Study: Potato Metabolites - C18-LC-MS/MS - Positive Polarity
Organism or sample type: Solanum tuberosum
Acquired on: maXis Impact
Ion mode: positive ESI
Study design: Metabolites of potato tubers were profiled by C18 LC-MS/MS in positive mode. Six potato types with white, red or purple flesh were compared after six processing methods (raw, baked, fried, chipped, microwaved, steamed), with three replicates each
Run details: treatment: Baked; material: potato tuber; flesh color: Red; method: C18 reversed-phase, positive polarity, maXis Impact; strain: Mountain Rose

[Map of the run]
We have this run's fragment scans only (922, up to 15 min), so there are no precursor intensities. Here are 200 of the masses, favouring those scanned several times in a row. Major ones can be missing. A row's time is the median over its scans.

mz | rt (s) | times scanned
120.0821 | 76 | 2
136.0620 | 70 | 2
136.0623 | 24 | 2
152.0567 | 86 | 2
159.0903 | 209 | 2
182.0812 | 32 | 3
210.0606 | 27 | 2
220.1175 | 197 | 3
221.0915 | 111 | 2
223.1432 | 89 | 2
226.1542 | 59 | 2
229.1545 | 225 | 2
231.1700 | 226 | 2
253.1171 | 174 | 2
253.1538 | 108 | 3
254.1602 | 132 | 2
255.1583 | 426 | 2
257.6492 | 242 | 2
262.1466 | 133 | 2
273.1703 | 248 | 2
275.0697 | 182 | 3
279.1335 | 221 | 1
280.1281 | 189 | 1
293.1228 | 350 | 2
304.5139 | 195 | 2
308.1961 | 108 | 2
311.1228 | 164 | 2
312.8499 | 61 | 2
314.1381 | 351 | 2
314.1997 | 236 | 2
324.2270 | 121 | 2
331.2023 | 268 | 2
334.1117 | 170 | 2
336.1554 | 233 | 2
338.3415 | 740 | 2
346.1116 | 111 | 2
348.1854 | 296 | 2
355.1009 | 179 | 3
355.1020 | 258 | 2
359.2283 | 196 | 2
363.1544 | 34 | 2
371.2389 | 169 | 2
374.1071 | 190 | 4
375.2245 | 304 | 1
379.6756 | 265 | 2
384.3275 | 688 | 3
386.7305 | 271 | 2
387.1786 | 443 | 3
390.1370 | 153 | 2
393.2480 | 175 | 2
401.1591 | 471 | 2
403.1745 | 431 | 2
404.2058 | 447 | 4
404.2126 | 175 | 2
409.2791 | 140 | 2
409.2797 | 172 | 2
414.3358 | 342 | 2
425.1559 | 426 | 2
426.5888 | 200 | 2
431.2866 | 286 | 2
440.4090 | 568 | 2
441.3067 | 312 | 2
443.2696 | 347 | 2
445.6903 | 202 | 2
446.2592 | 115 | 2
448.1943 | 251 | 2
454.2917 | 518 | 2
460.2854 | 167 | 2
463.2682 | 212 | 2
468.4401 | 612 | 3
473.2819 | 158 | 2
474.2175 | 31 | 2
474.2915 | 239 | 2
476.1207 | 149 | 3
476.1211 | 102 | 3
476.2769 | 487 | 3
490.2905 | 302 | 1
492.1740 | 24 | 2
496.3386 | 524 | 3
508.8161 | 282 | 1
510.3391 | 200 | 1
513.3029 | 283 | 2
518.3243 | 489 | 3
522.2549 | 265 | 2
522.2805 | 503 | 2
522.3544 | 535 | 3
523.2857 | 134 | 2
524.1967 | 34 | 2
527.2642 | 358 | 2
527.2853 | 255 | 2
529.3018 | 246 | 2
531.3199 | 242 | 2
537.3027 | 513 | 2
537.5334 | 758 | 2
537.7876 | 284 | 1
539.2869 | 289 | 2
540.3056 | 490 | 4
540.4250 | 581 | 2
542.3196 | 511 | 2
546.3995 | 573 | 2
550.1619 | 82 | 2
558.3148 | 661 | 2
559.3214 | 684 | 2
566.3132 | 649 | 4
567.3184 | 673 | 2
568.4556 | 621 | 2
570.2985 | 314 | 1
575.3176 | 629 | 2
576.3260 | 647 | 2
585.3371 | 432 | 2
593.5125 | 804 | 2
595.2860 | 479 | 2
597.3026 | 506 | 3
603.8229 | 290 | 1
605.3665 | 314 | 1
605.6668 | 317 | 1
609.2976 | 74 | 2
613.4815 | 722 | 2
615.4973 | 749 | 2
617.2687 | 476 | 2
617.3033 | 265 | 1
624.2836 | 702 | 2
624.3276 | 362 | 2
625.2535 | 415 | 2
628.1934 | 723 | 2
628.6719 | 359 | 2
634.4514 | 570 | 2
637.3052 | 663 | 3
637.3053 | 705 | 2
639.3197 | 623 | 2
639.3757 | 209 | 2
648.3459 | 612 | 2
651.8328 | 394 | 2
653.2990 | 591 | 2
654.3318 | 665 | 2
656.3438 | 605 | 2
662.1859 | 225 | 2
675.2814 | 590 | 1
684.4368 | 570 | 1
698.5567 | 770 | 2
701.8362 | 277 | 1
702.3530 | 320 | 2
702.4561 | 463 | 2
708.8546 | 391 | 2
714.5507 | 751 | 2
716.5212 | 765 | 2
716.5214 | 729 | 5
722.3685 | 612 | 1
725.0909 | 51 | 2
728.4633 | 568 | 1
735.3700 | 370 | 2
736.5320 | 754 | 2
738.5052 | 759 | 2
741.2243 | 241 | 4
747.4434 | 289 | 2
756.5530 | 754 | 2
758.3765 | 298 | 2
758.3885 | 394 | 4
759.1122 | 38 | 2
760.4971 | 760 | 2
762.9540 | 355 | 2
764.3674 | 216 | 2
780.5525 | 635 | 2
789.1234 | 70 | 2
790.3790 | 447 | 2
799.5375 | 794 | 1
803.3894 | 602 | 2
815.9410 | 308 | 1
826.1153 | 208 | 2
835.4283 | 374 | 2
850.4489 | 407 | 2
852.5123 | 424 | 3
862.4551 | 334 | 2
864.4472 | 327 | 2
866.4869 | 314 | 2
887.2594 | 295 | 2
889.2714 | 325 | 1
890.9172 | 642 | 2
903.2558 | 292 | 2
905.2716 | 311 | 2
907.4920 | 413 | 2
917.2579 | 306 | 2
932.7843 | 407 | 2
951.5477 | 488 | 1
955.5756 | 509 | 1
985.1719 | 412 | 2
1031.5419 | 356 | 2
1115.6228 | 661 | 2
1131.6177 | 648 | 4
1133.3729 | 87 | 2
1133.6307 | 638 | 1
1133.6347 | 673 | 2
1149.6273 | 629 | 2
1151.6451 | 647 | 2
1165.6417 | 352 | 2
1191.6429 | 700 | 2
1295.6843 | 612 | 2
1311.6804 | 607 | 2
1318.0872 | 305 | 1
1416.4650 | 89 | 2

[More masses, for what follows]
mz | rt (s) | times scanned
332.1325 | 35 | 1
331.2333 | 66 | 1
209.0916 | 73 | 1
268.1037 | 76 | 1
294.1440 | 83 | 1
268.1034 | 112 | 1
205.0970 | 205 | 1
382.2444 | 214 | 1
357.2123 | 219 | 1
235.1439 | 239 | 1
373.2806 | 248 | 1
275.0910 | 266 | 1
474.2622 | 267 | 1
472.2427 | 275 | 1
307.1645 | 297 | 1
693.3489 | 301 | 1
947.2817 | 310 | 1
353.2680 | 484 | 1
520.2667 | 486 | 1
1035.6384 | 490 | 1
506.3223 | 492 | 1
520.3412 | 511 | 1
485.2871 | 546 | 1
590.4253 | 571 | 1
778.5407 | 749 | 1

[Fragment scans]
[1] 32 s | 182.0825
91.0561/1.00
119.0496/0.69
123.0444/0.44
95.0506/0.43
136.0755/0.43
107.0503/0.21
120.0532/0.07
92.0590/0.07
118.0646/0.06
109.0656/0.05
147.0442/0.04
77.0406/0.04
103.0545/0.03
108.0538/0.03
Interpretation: Neutral formula C9H11NO3 ([M+H]+); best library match Tyrosine, SMILES c1cc(O)ccc1CC(N)C(=O)O.
Peak assignments:
107.0503 C7H7O+ hydroxybenzyl
119.0496 C8H7O+ loss of CH5NO2
123.0444 C7H7O2+ loss of C2H5NO
136.0755 C8H10NO+ tyrosine immonium

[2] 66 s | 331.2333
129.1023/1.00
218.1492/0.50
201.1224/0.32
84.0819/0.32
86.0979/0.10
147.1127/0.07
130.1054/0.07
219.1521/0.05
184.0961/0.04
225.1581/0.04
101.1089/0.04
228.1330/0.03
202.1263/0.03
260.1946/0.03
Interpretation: Tentatively Lys-Leu-Ala, CC(C)CC(NC(=O)C(N)CCCCN)C(=O)NC(C)C(=O)O or a related isomer (C15H30N4O4, [M+H]+). Estimated probability 0.51.
Peak assignments:
84.0819 C5H10N+
147.1127 C6H15N2O2+ loss of C9H16N2O2
201.1224 C9H17N2O3+ loss of C6H14N2O
218.1492 C9H20N3O3+ loss of C6H11NO

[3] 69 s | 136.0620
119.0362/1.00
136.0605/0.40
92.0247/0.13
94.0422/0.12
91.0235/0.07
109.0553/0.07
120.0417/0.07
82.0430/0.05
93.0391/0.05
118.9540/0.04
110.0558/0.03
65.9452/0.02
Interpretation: Neutral formula C5H5N5 ([M+H]+); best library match Adenine, SMILES Nc1ncnc2[nH]cnc12. Compound class: Organoheterocyclic compounds > Imidazopyrimidines.
Peak assignments:
92.0247 C4H2N3+ loss of CH4N2
119.0362 C5H3N4+ loss of NH3
136.0605 precursor

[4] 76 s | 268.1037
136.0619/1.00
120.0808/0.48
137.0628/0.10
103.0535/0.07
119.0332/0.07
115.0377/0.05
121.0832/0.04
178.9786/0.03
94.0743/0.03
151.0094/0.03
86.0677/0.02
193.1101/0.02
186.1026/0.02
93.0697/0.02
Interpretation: Likely Adenosine, Nc1ncnc2c1ncn2C1OC(CO)C(O)C1O or a close isomer (C10H13N5O4, [M+H]+). Estimated probability 0.82.
Peak assignments:
119.0332 C4H7O4+ loss of C6H7N5
136.0619 C5H6N5+ loss of C5H8O4
Structure candidates for C10H13N5O4 [M+H]+, most likely first:
Adenosine, Nc1ncnc2c1ncn2C1OC(CO)C(O)C1O (0.48)
Nc1nncc2c1ncn2C1(O)C(O)COC1CO (0.08)
2-(6-aminopurin-9-yl)-5-(hydroxymethyl)oxolane-2,4-diol, Nc1ncnc2c1ncn2C1(O)CC(O)C(CO)O1 (0.03)
not listed (0.41)

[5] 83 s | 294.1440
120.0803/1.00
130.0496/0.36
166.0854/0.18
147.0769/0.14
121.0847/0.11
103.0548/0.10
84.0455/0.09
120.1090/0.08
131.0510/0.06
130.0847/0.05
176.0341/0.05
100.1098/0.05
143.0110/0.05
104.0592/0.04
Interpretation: Tentatively Phe-Gln, NC(=O)CCC(NC(=O)C(N)Cc1ccccc1)C(=O)O or a related isomer (C14H19N3O4, [M+H]+). Estimated probability 0.67. Class: Carboxylic acids and derivatives.
Peak assignments:
84.0455 C4H6NO+
103.0548 C8H7+ loss of C6H13N3O4
130.0496 C5H8NO3+ loss of C9H12N2O
147.0769 C5H11N2O3+ loss of C9H9NO
166.0854 C9H12NO2+ loss of C5H8N2O2
176.0341 C9H6NO3+ loss of C5H14N2O

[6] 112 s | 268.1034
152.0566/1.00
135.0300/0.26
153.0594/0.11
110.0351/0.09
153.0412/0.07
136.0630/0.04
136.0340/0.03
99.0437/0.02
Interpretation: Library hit: 2'-Deoxyguanosine; C10H13N5O4; [M+H]+; Nc1nc(=O)c2ncn(C3CC(O)C(CO)O3)c2[nH]1. Belongs to Nucleosides, nucleotides, and analogues / Purine nucleosides.
Peak assignments:
110.0351 C4H4N3O+ loss of C6H10N2O3
135.0300 C5H3N4O+ loss of C5H11NO3
152.0566 C5H6N5O+ protonated guanine

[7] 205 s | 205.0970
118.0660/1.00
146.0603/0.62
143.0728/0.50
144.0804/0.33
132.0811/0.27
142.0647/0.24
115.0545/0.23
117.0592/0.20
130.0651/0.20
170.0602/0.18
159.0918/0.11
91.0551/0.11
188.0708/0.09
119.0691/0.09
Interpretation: Level 2: Tryptophan | C11H12N2O2 | [M+H]+ | NC(Cc1c[nH]c2ccccc12)C(=O)O.
Peak assignments:
91.0551 C7H7+ loss of C4H6N2O2
115.0545 C9H7+ loss of C2H6N2O2
118.0660 C8H8N+ (piece *c1c[nH]c2ccccc12)
130.0651 C9H8N+ indolylmethyl (quinolinium)
132.0811 C9H10N+ (piece *Cc1c[nH]c2ccccc12)
142.0647 C10H8N+ loss of CH5NO2
143.0728 C10H9N+•
144.0804 C10H10N+ loss of CH3NO2
146.0603 C9H8NO+ loss of C2H5NO
159.0918 C10H11N2+ tryptophan immonium
170.0602 C11H8NO+ loss of H2O + NH3
188.0708 C11H10NO2+ loss of NH3

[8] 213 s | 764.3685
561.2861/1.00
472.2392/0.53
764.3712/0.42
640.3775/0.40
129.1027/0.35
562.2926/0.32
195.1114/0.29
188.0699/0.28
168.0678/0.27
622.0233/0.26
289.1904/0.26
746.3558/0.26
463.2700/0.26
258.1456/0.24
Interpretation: Tentatively CC(=O)NC1C(O)OC(CO)C(O)C1OC(C)C(=O)NC(C)C(=O)NC(CCC(=O)NC(CCCCN)C(=O)NC(C)C(=O)NC(C)C(=O)O)C(=O)O or a related isomer (C31H53N7O15, [M+H]+). This scan alone may not settle the call. Estimated probability 0.64.
Peak assignments:
168.0678 C11H8N2+•
188.0699 C11H10NO2+
289.1904 C17H25N2O2+
562.2926 C20H44N5O13+
746.3558 C31H52N7O14+ loss of H2O
764.3712 precursor

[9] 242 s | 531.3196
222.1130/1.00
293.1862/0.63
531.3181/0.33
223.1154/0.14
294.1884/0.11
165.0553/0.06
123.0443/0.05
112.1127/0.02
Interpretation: [M+H]+ of C28H42N4O6, probably Kukoamine A, O=C(CCc1ccc(O)c(O)c1)NCCCNCCCCNCCCNC(=O)CCc1ccc(O)c(O)c1. Estimated probability 0.80. Class: Phenols.
Peak assignments:
123.0443 C7H7O2+ (piece *Cc1ccc(O)c(O)c1)
165.0553 C9H9O3+ (piece *C(=O)CCc1ccc(O)c(O)c1)
222.1130 C12H16NO3+ (piece *CCCNC(=O)CCc1ccc(O)c(O)c1)
293.1862 C16H25N2O3+ (piece *CCCCNCCCNC(=O)CCc1ccc(O)c(O)c1)
531.3181 precursor
Structure candidates for C28H42N4O6 [M+H]+, most likely first:
Kukoamine A, O=C(CCc1ccc(O)c(O)c1)NCCCNCCCCNCCCNC(=O)CCc1ccc(O)c(O)c1 (0.80)
Kukoamine B, NCCCN(CCCCNCCCNC(=O)CCc1ccc(O)c(O)c1)C(=O)CCc1ccc(O)c(O)c1 (0.14)
not listed (0.06)

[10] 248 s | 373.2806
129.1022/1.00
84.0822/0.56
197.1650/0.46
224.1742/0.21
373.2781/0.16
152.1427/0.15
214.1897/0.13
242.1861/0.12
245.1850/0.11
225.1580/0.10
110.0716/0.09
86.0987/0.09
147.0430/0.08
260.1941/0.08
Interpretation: Tentatively Leu-Lys-Leu, CC(C)CC(N)C(=O)NC(CCCCN)C(=O)NC(CC(C)C)C(=O)O or a related isomer (C18H36N4O4, [M+H]+). Estimated probability 0.52. Class: Polypeptides.
Peak assignments:
110.0716 C5H8N3+
152.1427 C10H18N+
197.1650 C11H21N2O+ loss of C7H16N2O3
224.1742 C12H22N3O+ loss of C6H15NO3
242.1861 C12H24N3O2+ loss of C6H13NO2
245.1850 C12H25N2O3+ loss of C6H12N2O
373.2781 precursor

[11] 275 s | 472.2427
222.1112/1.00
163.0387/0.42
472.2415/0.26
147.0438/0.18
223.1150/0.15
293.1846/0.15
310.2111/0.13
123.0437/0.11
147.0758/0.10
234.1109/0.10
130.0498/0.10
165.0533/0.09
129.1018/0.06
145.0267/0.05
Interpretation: [M+H]+ of C25H33N3O6; best candidate, uncertain: O=C(C=Cc1ccc(O)c(O)c1)NCCCCNCCCNC(=O)CCc1ccc(O)c(O)c1. Estimated probability 0.57.
Peak assignments:
123.0437 C7H7O2+
130.0498 C5H8NO3+
147.0438 C9H7O2+
147.0758 C5H11N2O3+
163.0387 C9H7O3+
222.1112 C12H16NO3+
234.1109 C13H16NO3+
293.1846 C16H25N2O3+ loss of C9H9NO3
310.2111 C16H28N3O3+ loss of C9H6O3
472.2415 precursor
Structure candidates for C25H33N3O6 [M+H]+, most likely first:
O=C(C=Cc1ccc(O)c(O)c1)NCCCCNCCCNC(=O)CCc1ccc(O)c(O)c1 (0.57)
not listed (0.43)

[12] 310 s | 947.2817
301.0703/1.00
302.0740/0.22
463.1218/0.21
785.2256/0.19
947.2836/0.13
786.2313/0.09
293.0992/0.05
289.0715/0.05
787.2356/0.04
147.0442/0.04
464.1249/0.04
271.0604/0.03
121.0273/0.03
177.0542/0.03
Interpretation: Tentatively COc1cc(C=CC(=O)OC2C(C)OC(OCC3OC(Oc4cc5c(OC6OC(CO)C(O)C(O)C6O)cc(O)cc5[o+]c4-c4ccc(O)c(OC)c4)C(O)C(O)C3O)C(O)C2O)ccc1O or a related isomer (C44H51O23, [M]+). Estimated probability 0.53. Class: Flavonoids.
Peak assignments:
147.0442 C9H7O2+
289.0715 C15H13O6+
301.0703 C16H13O6+
463.1218 C22H23O11+
785.2256 C38H41O18+ loss of C6H10O5
947.2836 precursor
Structure candidates for C44H51O23 [M]+, most likely first:
COc1cc(C=CC(=O)OC2C(C)OC(OCC3OC(Oc4cc5c(OC6OC(CO)C(O)C(O)C6O)cc(O)cc5[o+]c4-c4ccc(O)c(OC)c4)C(O)C(O)C3O)C(O)C2O)ccc1O (0.16)
not listed (0.84)

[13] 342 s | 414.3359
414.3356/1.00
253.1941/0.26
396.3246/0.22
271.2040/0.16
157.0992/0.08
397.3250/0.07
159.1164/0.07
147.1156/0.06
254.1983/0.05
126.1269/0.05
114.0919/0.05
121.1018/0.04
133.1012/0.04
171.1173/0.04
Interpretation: Tentative: Solasodine (C27H43NO2, [M+H]+), CC1CCC2(NC1)OC1CC3C4CC=C5CC(O)CCC5(C)C4CCC3(C)C1C2C, or a close isomer.
Peak assignments:
114.0919 C6H12NO+
121.1018 C9H13+
126.1269 C8H16N+
133.1012 C10H13+
159.1164 C12H15+
171.1173 C13H15+
253.1941 C19H25+ loss of C8H19NO2
271.2040 C19H27O+ loss of C8H17NO
396.3246 C27H42NO+ loss of H2O
414.3356 precursor

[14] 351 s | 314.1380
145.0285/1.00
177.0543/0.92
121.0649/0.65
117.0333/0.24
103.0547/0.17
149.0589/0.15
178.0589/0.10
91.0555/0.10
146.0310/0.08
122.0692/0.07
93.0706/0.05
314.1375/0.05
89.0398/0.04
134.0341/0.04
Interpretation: C18H19NO4, seen as [M+H]+. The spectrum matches feruloyltyramine, COc1cc(C=CC(O)=NCCc2ccc(O)cc2)ccc1O (MSI level 2).
Peak assignments:
89.0398 C7H5+
91.0555 C7H7+ benzyl/tropylium
93.0706 C7H9+
103.0547 C8H7+
117.0333 C8H5O+ loss of C10H15NO3
121.0649 C8H9O+ (piece *CCc1ccc(O)cc1)
145.0285 C9H5O2+ loss of C9H15NO2
149.0589 C9H9O2+ (piece *C=Cc1ccc(O)c(OC)c1)
177.0543 C10H9O3+ loss of C8H11NO
314.1375 precursor

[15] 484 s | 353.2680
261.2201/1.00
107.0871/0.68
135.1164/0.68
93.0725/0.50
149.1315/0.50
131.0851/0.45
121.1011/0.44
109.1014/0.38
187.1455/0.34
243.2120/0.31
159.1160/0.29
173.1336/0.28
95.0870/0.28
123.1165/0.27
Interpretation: Probably MG 18:3, C21H36O4, as [M+H]+. Estimated probability 0.81.
Peak assignments:
109.1014 C8H13+
121.1011 C9H13+
123.1165 C9H15+
131.0851 C10H11+
135.1164 C10H15+
149.1315 C11H17+
159.1160 C12H15+
173.1336 C13H17+
243.2120 C18H27+
261.2201 C18H29O+ loss of C3H8O3

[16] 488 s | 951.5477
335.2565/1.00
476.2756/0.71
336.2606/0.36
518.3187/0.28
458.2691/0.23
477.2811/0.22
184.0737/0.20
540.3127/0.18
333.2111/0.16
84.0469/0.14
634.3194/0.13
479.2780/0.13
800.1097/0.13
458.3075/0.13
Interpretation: Tentatively the lipid LPE 18:3 (C23H42NO7P, [2M+H]+). This ion alone may not settle the call. Estimated probability 0.60.
Peak assignments:
184.0737 C5H15NO4P+
476.2756 C23H43NO7P+

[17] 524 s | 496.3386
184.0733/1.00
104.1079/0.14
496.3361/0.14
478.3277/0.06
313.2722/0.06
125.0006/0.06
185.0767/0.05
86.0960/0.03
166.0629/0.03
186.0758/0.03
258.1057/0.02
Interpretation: [M+H]+ of LPC 16:0, C24H50NO7P (rule-based lipid annotation).
Peak assignments:
104.1079 C5H14NO+
125.0006 C2H6O4P+
184.0733 C5H15NO4P+
313.2722 C19H37O3+ loss of C5H14NO4P
478.3277 C24H49NO6P+ loss of H2O
496.3361 precursor

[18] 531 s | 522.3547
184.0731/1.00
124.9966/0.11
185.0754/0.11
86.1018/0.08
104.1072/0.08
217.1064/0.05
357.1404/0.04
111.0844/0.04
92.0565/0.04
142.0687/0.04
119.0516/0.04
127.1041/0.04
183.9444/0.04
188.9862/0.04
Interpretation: Level 3: LPC 18:1 | C26H52NO7P | [M+H]+.
Peak assignments:
104.1072 C5H14NO+
184.0731 C5H15NO4P+

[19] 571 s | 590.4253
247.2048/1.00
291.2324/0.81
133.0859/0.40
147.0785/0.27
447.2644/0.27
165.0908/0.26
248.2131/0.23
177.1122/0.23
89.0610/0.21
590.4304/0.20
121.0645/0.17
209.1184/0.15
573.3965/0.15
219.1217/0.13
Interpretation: Tentatively CCCCCCCCCc1ccc(OCCOCCOCCOCCOCCOCCOCCOCCO)cc1 or a related isomer (C31H56O9, [M+NH4]+). Estimated probability 0.52. Class: Benzene and substituted derivatives.
Peak assignments:
121.0645 C8H9O+
165.0908 C10H13O2+
209.1184 C12H17O3+
219.1217 C10H19O5+
247.2048 C17H27O+
248.2131 C17H28O+•
291.2324 C19H31O2+
573.3965 C31H57O9+ loss of NH3
590.4304 precursor
Structure candidates for C31H56O9 [M+NH4]+, most likely first:
CCCCCCC(C)(C)c1ccc(OCCOCCOCCOCCOCCOCCOCCOCCO)cc1 (0.19)
CCCCCCCCCc1ccc(OCCOCCOCCOCCOCCOCCOCCOCCO)cc1 (0.19)
not listed (0.62)

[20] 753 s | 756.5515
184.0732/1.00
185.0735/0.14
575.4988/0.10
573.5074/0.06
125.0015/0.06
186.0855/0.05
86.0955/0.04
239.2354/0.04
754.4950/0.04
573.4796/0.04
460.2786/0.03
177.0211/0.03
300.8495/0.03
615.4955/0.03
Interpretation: [M+H]+ of PC 34:3, C42H78NO8P (rule-based lipid annotation).
Peak assignments:
86.0955 C5H12N+
184.0732 C5H15NO4P+
239.2354 C16H31O+

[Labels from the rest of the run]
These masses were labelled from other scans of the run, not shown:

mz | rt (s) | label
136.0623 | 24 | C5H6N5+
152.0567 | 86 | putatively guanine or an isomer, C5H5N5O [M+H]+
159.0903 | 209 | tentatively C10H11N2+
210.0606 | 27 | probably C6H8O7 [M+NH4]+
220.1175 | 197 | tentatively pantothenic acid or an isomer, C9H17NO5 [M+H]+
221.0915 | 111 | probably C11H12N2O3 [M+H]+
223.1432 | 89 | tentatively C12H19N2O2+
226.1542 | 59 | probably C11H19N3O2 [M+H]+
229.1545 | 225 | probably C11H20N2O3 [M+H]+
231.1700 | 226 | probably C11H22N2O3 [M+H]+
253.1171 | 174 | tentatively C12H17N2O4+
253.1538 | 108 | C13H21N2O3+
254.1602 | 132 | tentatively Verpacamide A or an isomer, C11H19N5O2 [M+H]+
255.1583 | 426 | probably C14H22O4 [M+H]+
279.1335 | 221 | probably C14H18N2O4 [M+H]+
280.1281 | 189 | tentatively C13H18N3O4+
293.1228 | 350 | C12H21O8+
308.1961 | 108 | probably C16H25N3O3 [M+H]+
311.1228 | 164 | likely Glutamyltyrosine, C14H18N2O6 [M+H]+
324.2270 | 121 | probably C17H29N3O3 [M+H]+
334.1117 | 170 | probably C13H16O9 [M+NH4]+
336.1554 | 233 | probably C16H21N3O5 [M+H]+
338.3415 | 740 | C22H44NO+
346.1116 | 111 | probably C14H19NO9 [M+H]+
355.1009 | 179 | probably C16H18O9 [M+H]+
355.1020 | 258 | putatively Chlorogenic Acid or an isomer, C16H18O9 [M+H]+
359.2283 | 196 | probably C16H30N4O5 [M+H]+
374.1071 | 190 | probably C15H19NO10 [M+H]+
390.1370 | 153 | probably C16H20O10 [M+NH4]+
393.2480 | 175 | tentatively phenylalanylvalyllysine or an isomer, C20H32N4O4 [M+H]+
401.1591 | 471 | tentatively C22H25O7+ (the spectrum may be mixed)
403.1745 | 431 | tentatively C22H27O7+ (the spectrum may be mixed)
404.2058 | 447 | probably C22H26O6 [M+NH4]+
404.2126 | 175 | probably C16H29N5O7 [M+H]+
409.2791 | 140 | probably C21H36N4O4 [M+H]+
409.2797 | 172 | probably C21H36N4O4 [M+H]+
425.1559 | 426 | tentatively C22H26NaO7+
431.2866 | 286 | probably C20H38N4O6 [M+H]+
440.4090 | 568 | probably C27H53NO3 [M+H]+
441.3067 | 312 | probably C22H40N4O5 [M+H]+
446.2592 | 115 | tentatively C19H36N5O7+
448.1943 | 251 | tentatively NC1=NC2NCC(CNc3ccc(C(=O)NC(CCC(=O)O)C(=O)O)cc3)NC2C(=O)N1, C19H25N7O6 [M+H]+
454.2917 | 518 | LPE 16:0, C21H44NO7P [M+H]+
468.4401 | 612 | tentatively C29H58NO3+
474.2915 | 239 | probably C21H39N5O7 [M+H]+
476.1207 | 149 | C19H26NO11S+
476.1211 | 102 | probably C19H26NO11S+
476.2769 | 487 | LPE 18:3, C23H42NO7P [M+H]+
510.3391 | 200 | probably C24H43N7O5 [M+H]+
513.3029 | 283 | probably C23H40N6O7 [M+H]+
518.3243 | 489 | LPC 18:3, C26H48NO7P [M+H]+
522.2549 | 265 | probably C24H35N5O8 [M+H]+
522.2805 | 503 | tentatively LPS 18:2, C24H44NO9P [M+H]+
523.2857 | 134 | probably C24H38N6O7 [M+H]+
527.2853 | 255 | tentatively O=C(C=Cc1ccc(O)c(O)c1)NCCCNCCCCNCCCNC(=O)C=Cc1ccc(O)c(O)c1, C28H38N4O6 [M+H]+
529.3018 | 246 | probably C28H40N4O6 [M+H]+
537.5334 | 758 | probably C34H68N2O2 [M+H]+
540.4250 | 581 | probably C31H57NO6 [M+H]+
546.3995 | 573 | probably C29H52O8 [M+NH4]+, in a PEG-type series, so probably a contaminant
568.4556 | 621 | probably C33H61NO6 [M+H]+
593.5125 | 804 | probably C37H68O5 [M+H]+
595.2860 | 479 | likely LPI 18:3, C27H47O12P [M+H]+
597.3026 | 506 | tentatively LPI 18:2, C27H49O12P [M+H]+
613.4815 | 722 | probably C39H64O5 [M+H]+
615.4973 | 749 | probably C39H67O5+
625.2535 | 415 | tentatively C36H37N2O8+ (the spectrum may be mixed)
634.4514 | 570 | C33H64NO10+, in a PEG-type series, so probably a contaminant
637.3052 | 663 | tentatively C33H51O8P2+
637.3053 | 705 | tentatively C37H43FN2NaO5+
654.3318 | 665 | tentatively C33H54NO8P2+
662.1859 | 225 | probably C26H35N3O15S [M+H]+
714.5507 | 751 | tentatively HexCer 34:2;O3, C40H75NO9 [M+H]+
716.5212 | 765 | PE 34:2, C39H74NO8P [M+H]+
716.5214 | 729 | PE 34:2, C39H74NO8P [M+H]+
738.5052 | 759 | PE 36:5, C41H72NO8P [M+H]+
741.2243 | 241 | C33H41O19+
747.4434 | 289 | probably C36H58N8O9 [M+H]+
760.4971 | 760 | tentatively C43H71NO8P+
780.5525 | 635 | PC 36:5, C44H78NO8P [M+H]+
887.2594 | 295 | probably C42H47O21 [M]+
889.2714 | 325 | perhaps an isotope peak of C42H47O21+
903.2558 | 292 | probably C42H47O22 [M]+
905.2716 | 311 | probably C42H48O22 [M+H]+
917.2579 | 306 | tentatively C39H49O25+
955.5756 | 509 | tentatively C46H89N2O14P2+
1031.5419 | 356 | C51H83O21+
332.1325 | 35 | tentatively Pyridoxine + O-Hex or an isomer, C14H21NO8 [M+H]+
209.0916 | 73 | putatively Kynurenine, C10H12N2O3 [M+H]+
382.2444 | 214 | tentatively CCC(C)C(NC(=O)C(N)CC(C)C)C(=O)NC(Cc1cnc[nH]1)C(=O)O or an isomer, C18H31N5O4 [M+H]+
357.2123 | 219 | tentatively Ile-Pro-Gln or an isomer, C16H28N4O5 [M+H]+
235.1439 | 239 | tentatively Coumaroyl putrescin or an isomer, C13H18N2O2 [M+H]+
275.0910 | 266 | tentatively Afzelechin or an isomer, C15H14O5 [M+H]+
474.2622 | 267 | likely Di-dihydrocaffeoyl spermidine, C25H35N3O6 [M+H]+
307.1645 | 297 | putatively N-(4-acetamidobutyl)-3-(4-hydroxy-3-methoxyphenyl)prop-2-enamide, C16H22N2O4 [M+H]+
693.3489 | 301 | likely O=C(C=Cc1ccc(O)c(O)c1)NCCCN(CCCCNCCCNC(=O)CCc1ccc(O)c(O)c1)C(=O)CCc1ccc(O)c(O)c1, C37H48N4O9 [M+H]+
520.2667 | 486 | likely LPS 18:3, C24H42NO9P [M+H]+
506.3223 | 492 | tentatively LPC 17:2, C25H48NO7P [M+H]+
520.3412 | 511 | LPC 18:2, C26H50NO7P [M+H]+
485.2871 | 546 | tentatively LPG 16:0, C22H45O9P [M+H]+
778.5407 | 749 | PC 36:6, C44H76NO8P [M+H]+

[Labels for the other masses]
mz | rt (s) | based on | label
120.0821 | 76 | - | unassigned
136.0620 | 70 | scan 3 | putatively Adenine, C5H5N5 [M+H]+
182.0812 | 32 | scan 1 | putatively Tyrosine, C9H11NO3 [M+H]+
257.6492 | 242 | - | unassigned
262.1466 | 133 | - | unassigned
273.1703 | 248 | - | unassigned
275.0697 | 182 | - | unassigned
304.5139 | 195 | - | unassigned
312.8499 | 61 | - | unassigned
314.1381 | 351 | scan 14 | putatively feruloyltyramine, C18H19NO4 [M+H]+
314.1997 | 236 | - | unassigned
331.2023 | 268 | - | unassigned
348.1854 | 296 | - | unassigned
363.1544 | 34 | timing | probably [2M+H]+ of the molecule that gives 182.0812 (putatively Tyrosine)
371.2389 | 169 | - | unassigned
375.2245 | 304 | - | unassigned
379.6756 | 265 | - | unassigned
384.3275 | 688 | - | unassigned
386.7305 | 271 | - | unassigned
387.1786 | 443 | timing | probably [M+H]+ of the molecule that gives 404.2058 (C22H26O6)
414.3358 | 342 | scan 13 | tentatively Solasodine or an isomer, C27H43NO2 [M+H]+
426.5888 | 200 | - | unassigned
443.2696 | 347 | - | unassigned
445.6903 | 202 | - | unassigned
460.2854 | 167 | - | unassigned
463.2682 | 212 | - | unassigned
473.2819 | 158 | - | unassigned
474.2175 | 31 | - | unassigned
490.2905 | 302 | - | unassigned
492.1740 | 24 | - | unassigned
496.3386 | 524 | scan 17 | LPC 16:0, C24H50NO7P [M+H]+
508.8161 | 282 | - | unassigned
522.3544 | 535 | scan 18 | LPC 18:1, C26H52NO7P [M+H]+
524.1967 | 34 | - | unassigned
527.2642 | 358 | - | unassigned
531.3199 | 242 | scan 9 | likely Kukoamine A, C28H42N4O6 [M+H]+
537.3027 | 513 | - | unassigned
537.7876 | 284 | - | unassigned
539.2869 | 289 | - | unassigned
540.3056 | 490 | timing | probably [M+Na]+ of the molecule that gives 518.3243 (LPC 18:3)
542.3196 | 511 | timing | probably [M+Na]+ of the molecule that gives 520.3412 (LPC 18:2)
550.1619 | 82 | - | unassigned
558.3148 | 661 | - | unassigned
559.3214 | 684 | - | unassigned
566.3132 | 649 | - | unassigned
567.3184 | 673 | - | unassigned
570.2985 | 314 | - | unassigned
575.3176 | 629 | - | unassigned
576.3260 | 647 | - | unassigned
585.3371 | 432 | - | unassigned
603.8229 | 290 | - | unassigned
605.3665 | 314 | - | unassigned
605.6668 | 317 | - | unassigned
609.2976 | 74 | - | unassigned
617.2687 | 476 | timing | probably [M+Na]+ of the molecule that gives 595.2860 (likely LPI 18:3)
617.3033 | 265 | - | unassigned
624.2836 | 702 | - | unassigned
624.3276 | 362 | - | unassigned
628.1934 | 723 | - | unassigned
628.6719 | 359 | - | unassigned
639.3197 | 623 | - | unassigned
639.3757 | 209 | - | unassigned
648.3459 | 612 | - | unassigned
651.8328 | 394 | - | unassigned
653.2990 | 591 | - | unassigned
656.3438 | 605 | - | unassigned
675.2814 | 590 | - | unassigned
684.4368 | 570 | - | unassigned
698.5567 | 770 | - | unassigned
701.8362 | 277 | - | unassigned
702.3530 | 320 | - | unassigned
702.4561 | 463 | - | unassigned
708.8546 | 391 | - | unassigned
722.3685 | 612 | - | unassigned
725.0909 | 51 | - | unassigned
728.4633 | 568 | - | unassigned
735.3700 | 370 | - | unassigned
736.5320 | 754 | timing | probably [M+Na]+ of the molecule that gives 714.5507 (tentatively HexCer 34:2;O3)
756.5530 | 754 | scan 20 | PC 34:3, C42H78NO8P [M+H]+
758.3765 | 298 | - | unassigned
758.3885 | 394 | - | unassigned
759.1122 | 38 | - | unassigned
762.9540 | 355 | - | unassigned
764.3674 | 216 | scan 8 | tentatively CC(=O)NC1C(O)OC(CO)C(O)C1OC(C)C(=O)NC(C)C(=O)NC(CCC(=O)NC(CCCCN)C(=O)NC(C)C(=O)NC(C)C(=O)O)C(=O)O or an isomer, C31H53N7O15 [M+H]+
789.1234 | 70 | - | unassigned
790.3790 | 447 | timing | probably [2M+NH4]+ of the molecule that gives 404.2058 (C22H26O6)
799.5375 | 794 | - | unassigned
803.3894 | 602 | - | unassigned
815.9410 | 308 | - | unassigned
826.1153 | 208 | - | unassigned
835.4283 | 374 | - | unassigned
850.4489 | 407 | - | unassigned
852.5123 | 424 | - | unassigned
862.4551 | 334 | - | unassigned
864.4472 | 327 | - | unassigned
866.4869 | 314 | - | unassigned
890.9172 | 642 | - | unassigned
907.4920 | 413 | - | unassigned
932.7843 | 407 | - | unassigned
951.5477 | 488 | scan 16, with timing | probably [2M+H]+ of the molecule that gives 476.2769 (LPE 18:3)
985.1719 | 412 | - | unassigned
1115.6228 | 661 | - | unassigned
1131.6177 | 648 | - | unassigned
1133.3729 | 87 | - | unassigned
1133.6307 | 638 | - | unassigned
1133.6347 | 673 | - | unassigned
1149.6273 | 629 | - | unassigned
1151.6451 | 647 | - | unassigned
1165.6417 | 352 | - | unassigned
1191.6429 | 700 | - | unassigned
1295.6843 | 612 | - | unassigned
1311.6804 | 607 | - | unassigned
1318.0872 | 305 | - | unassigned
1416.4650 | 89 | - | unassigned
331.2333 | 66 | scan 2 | tentatively Lys-Leu-Ala or an isomer, C15H30N4O4 [M+H]+
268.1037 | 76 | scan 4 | likely Adenosine or an isomer, C10H13N5O4 [M+H]+
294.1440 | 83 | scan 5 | tentatively Phe-Gln or an isomer, C14H19N3O4 [M+H]+
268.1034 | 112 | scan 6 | putatively 2'-Deoxyguanosine, C10H13N5O4 [M+H]+
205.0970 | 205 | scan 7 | putatively Tryptophan, C11H12N2O2 [M+H]+
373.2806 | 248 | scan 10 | tentatively Leu-Lys-Leu or an isomer, C18H36N4O4 [M+H]+
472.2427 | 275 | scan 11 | tentatively O=C(C=Cc1ccc(O)c(O)c1)NCCCCNCCCNC(=O)CCc1ccc(O)c(O)c1, C25H33N3O6 [M+H]+
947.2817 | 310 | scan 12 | tentatively COc1cc(C=CC(=O)OC2C(C)OC(OCC3OC(Oc4cc5c(OC6OC(CO)C(O)C(O)C6O)cc(O)cc5[o+]c4-c4ccc(O)c(OC)c4)C(O)C(O)C3O)C(O)C2O)ccc1O or an isomer, C44H51O23 [M]+
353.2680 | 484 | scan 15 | likely MG 18:3, C21H36O4 [M+H]+
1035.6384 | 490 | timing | probably [2M+H]+ of the molecule that gives 518.3243 (LPC 18:3)
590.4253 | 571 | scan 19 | tentatively CCCCCCCCCc1ccc(OCCOCCOCCOCCOCCOCCOCCOCCO)cc1 or an isomer, C31H56O9 [M+NH4]+, usually a lab contaminant

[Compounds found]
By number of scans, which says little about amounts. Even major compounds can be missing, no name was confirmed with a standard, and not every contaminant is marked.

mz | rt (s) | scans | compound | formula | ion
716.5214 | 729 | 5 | PE 34:2 | C39H74NO8P | [M+H]+
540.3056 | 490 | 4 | LPC 18:3 | C26H48NO7P | probably [M+Na]+
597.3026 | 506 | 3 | tentatively LPI 18:2 | C27H49O12P | [M+H]+
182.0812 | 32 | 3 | putatively Tyrosine | C9H11NO3 | [M+H]+
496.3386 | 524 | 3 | LPC 16:0 | C24H50NO7P | [M+H]+
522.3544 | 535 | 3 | LPC 18:1 | C26H52NO7P | [M+H]+
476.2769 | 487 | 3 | LPE 18:3 | C23H42NO7P | [M+H]+
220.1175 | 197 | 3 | tentatively pantothenic acid or an isomer | C9H17NO5 | [M+H]+
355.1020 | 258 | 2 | putatively Chlorogenic Acid or an isomer | C16H18O9 | [M+H]+
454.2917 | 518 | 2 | LPE 16:0 | C21H44NO7P | [M+H]+
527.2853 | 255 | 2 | tentatively O=C(C=Cc1ccc(O)c(O)c1)NCCCNCCCCNCCCNC(=O)C=Cc1ccc(O)c(O)c1 | C28H38N4O6 | [M+H]+
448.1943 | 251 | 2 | tentatively NC1=NC2NCC(CNc3ccc(C(=O)NC(CCC(=O)O)C(=O)O)cc3)NC2C(=O)N1 | C19H25N7O6 | [M+H]+
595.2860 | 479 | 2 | likely LPI 18:3 | C27H47O12P | [M+H]+
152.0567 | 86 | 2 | putatively guanine or an isomer | C5H5N5O | [M+H]+
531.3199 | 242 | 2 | likely Kukoamine A | C28H42N4O6 | [M+H]+
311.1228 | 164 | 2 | likely Glutamyltyrosine | C14H18N2O6 | [M+H]+
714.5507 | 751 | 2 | tentatively HexCer 34:2;O3 | C40H75NO9 | [M+H]+
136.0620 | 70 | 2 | putatively Adenine | C5H5N5 | [M+H]+
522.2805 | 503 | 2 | tentatively LPS 18:2 | C24H44NO9P | [M+H]+
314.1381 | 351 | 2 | putatively feruloyltyramine | C18H19NO4 | [M+H]+
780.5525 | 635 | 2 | PC 36:5 | C44H78NO8P | [M+H]+
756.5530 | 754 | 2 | PC 34:3 | C42H78NO8P | [M+H]+
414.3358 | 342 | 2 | tentatively Solasodine or an isomer | C27H43NO2 | [M+H]+
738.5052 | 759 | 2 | PE 36:5 | C41H72NO8P | [M+H]+
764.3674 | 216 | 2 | tentatively CC(=O)NC1C(O)OC(CO)C(O)C1OC(C)C(=O)NC(C)C(=O)NC(CCC(=O)NC(CCCCN)C(=O)NC(C)C(=O)NC(C)C(=O)O)C(=O)O or an isomer | C31H53N7O15 | [M+H]+
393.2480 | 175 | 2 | tentatively phenylalanylvalyllysine or an isomer | C20H32N4O4 | [M+H]+
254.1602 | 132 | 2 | tentatively Verpacamide A or an isomer | C11H19N5O2 | [M+H]+
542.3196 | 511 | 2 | LPC 18:2 | C26H50NO7P | probably [M+Na]+
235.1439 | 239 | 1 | tentatively Coumaroyl putrescin or an isomer | C13H18N2O2 | [M+H]+
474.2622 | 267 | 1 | likely Di-dihydrocaffeoyl spermidine | C25H35N3O6 | [M+H]+
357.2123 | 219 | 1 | tentatively Ile-Pro-Gln or an isomer | C16H28N4O5 | [M+H]+
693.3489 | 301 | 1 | likely O=C(C=Cc1ccc(O)c(O)c1)NCCCN(CCCCNCCCNC(=O)CCc1ccc(O)c(O)c1)C(=O)CCc1ccc(O)c(O)c1 | C37H48N4O9 | [M+H]+
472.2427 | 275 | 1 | tentatively O=C(C=Cc1ccc(O)c(O)c1)NCCCCNCCCNC(=O)CCc1ccc(O)c(O)c1 | C25H33N3O6 | [M+H]+
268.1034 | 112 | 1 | putatively 2'-Deoxyguanosine | C10H13N5O4 | [M+H]+
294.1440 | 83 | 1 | tentatively Phe-Gln or an isomer | C14H19N3O4 | [M+H]+
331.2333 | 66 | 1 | tentatively Lys-Leu-Ala or an isomer | C15H30N4O4 | [M+H]+
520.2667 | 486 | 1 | likely LPS 18:3 | C24H42NO9P | [M+H]+
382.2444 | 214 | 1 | tentatively CCC(C)C(NC(=O)C(N)CC(C)C)C(=O)NC(Cc1cnc[nH]1)C(=O)O or an isomer | C18H31N5O4 | [M+H]+
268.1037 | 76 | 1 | likely Adenosine or an isomer | C10H13N5O4 | [M+H]+
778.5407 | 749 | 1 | PC 36:6 | C44H76NO8P | [M+H]+
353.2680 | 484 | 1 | likely MG 18:3 | C21H36O4 | [M+H]+
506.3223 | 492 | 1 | tentatively LPC 17:2 | C25H48NO7P | [M+H]+
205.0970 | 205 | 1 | putatively Tryptophan | C11H12N2O2 | [M+H]+
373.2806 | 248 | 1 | tentatively Leu-Lys-Leu or an isomer | C18H36N4O4 | [M+H]+
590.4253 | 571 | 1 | tentatively CCCCCCCCCc1ccc(OCCOCCOCCOCCOCCOCCOCCOCCO)cc1 or an isomer, usually a lab contaminant | C31H56O9 | [M+NH4]+
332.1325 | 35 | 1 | tentatively Pyridoxine + O-Hex or an isomer | C14H21NO8 | [M+H]+
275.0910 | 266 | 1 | tentatively Afzelechin or an isomer | C15H14O5 | [M+H]+
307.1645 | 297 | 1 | putatively N-(4-acetamidobutyl)-3-(4-hydroxy-3-methoxyphenyl)prop-2-enamide | C16H22N2O4 | [M+H]+
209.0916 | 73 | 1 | putatively Kynurenine | C10H12N2O3 | [M+H]+
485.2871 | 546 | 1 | tentatively LPG 16:0 | C22H45O9P | [M+H]+
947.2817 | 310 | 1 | tentatively COc1cc(C=CC(=O)OC2C(C)OC(OCC3OC(Oc4cc5c(OC6OC(CO)C(O)C(O)C6O)cc(O)cc5[o+]c4-c4ccc(O)c(OC)c4)C(O)C(O)C3O)C(O)C2O)ccc1O or an isomer | C44H51O23 | [M]+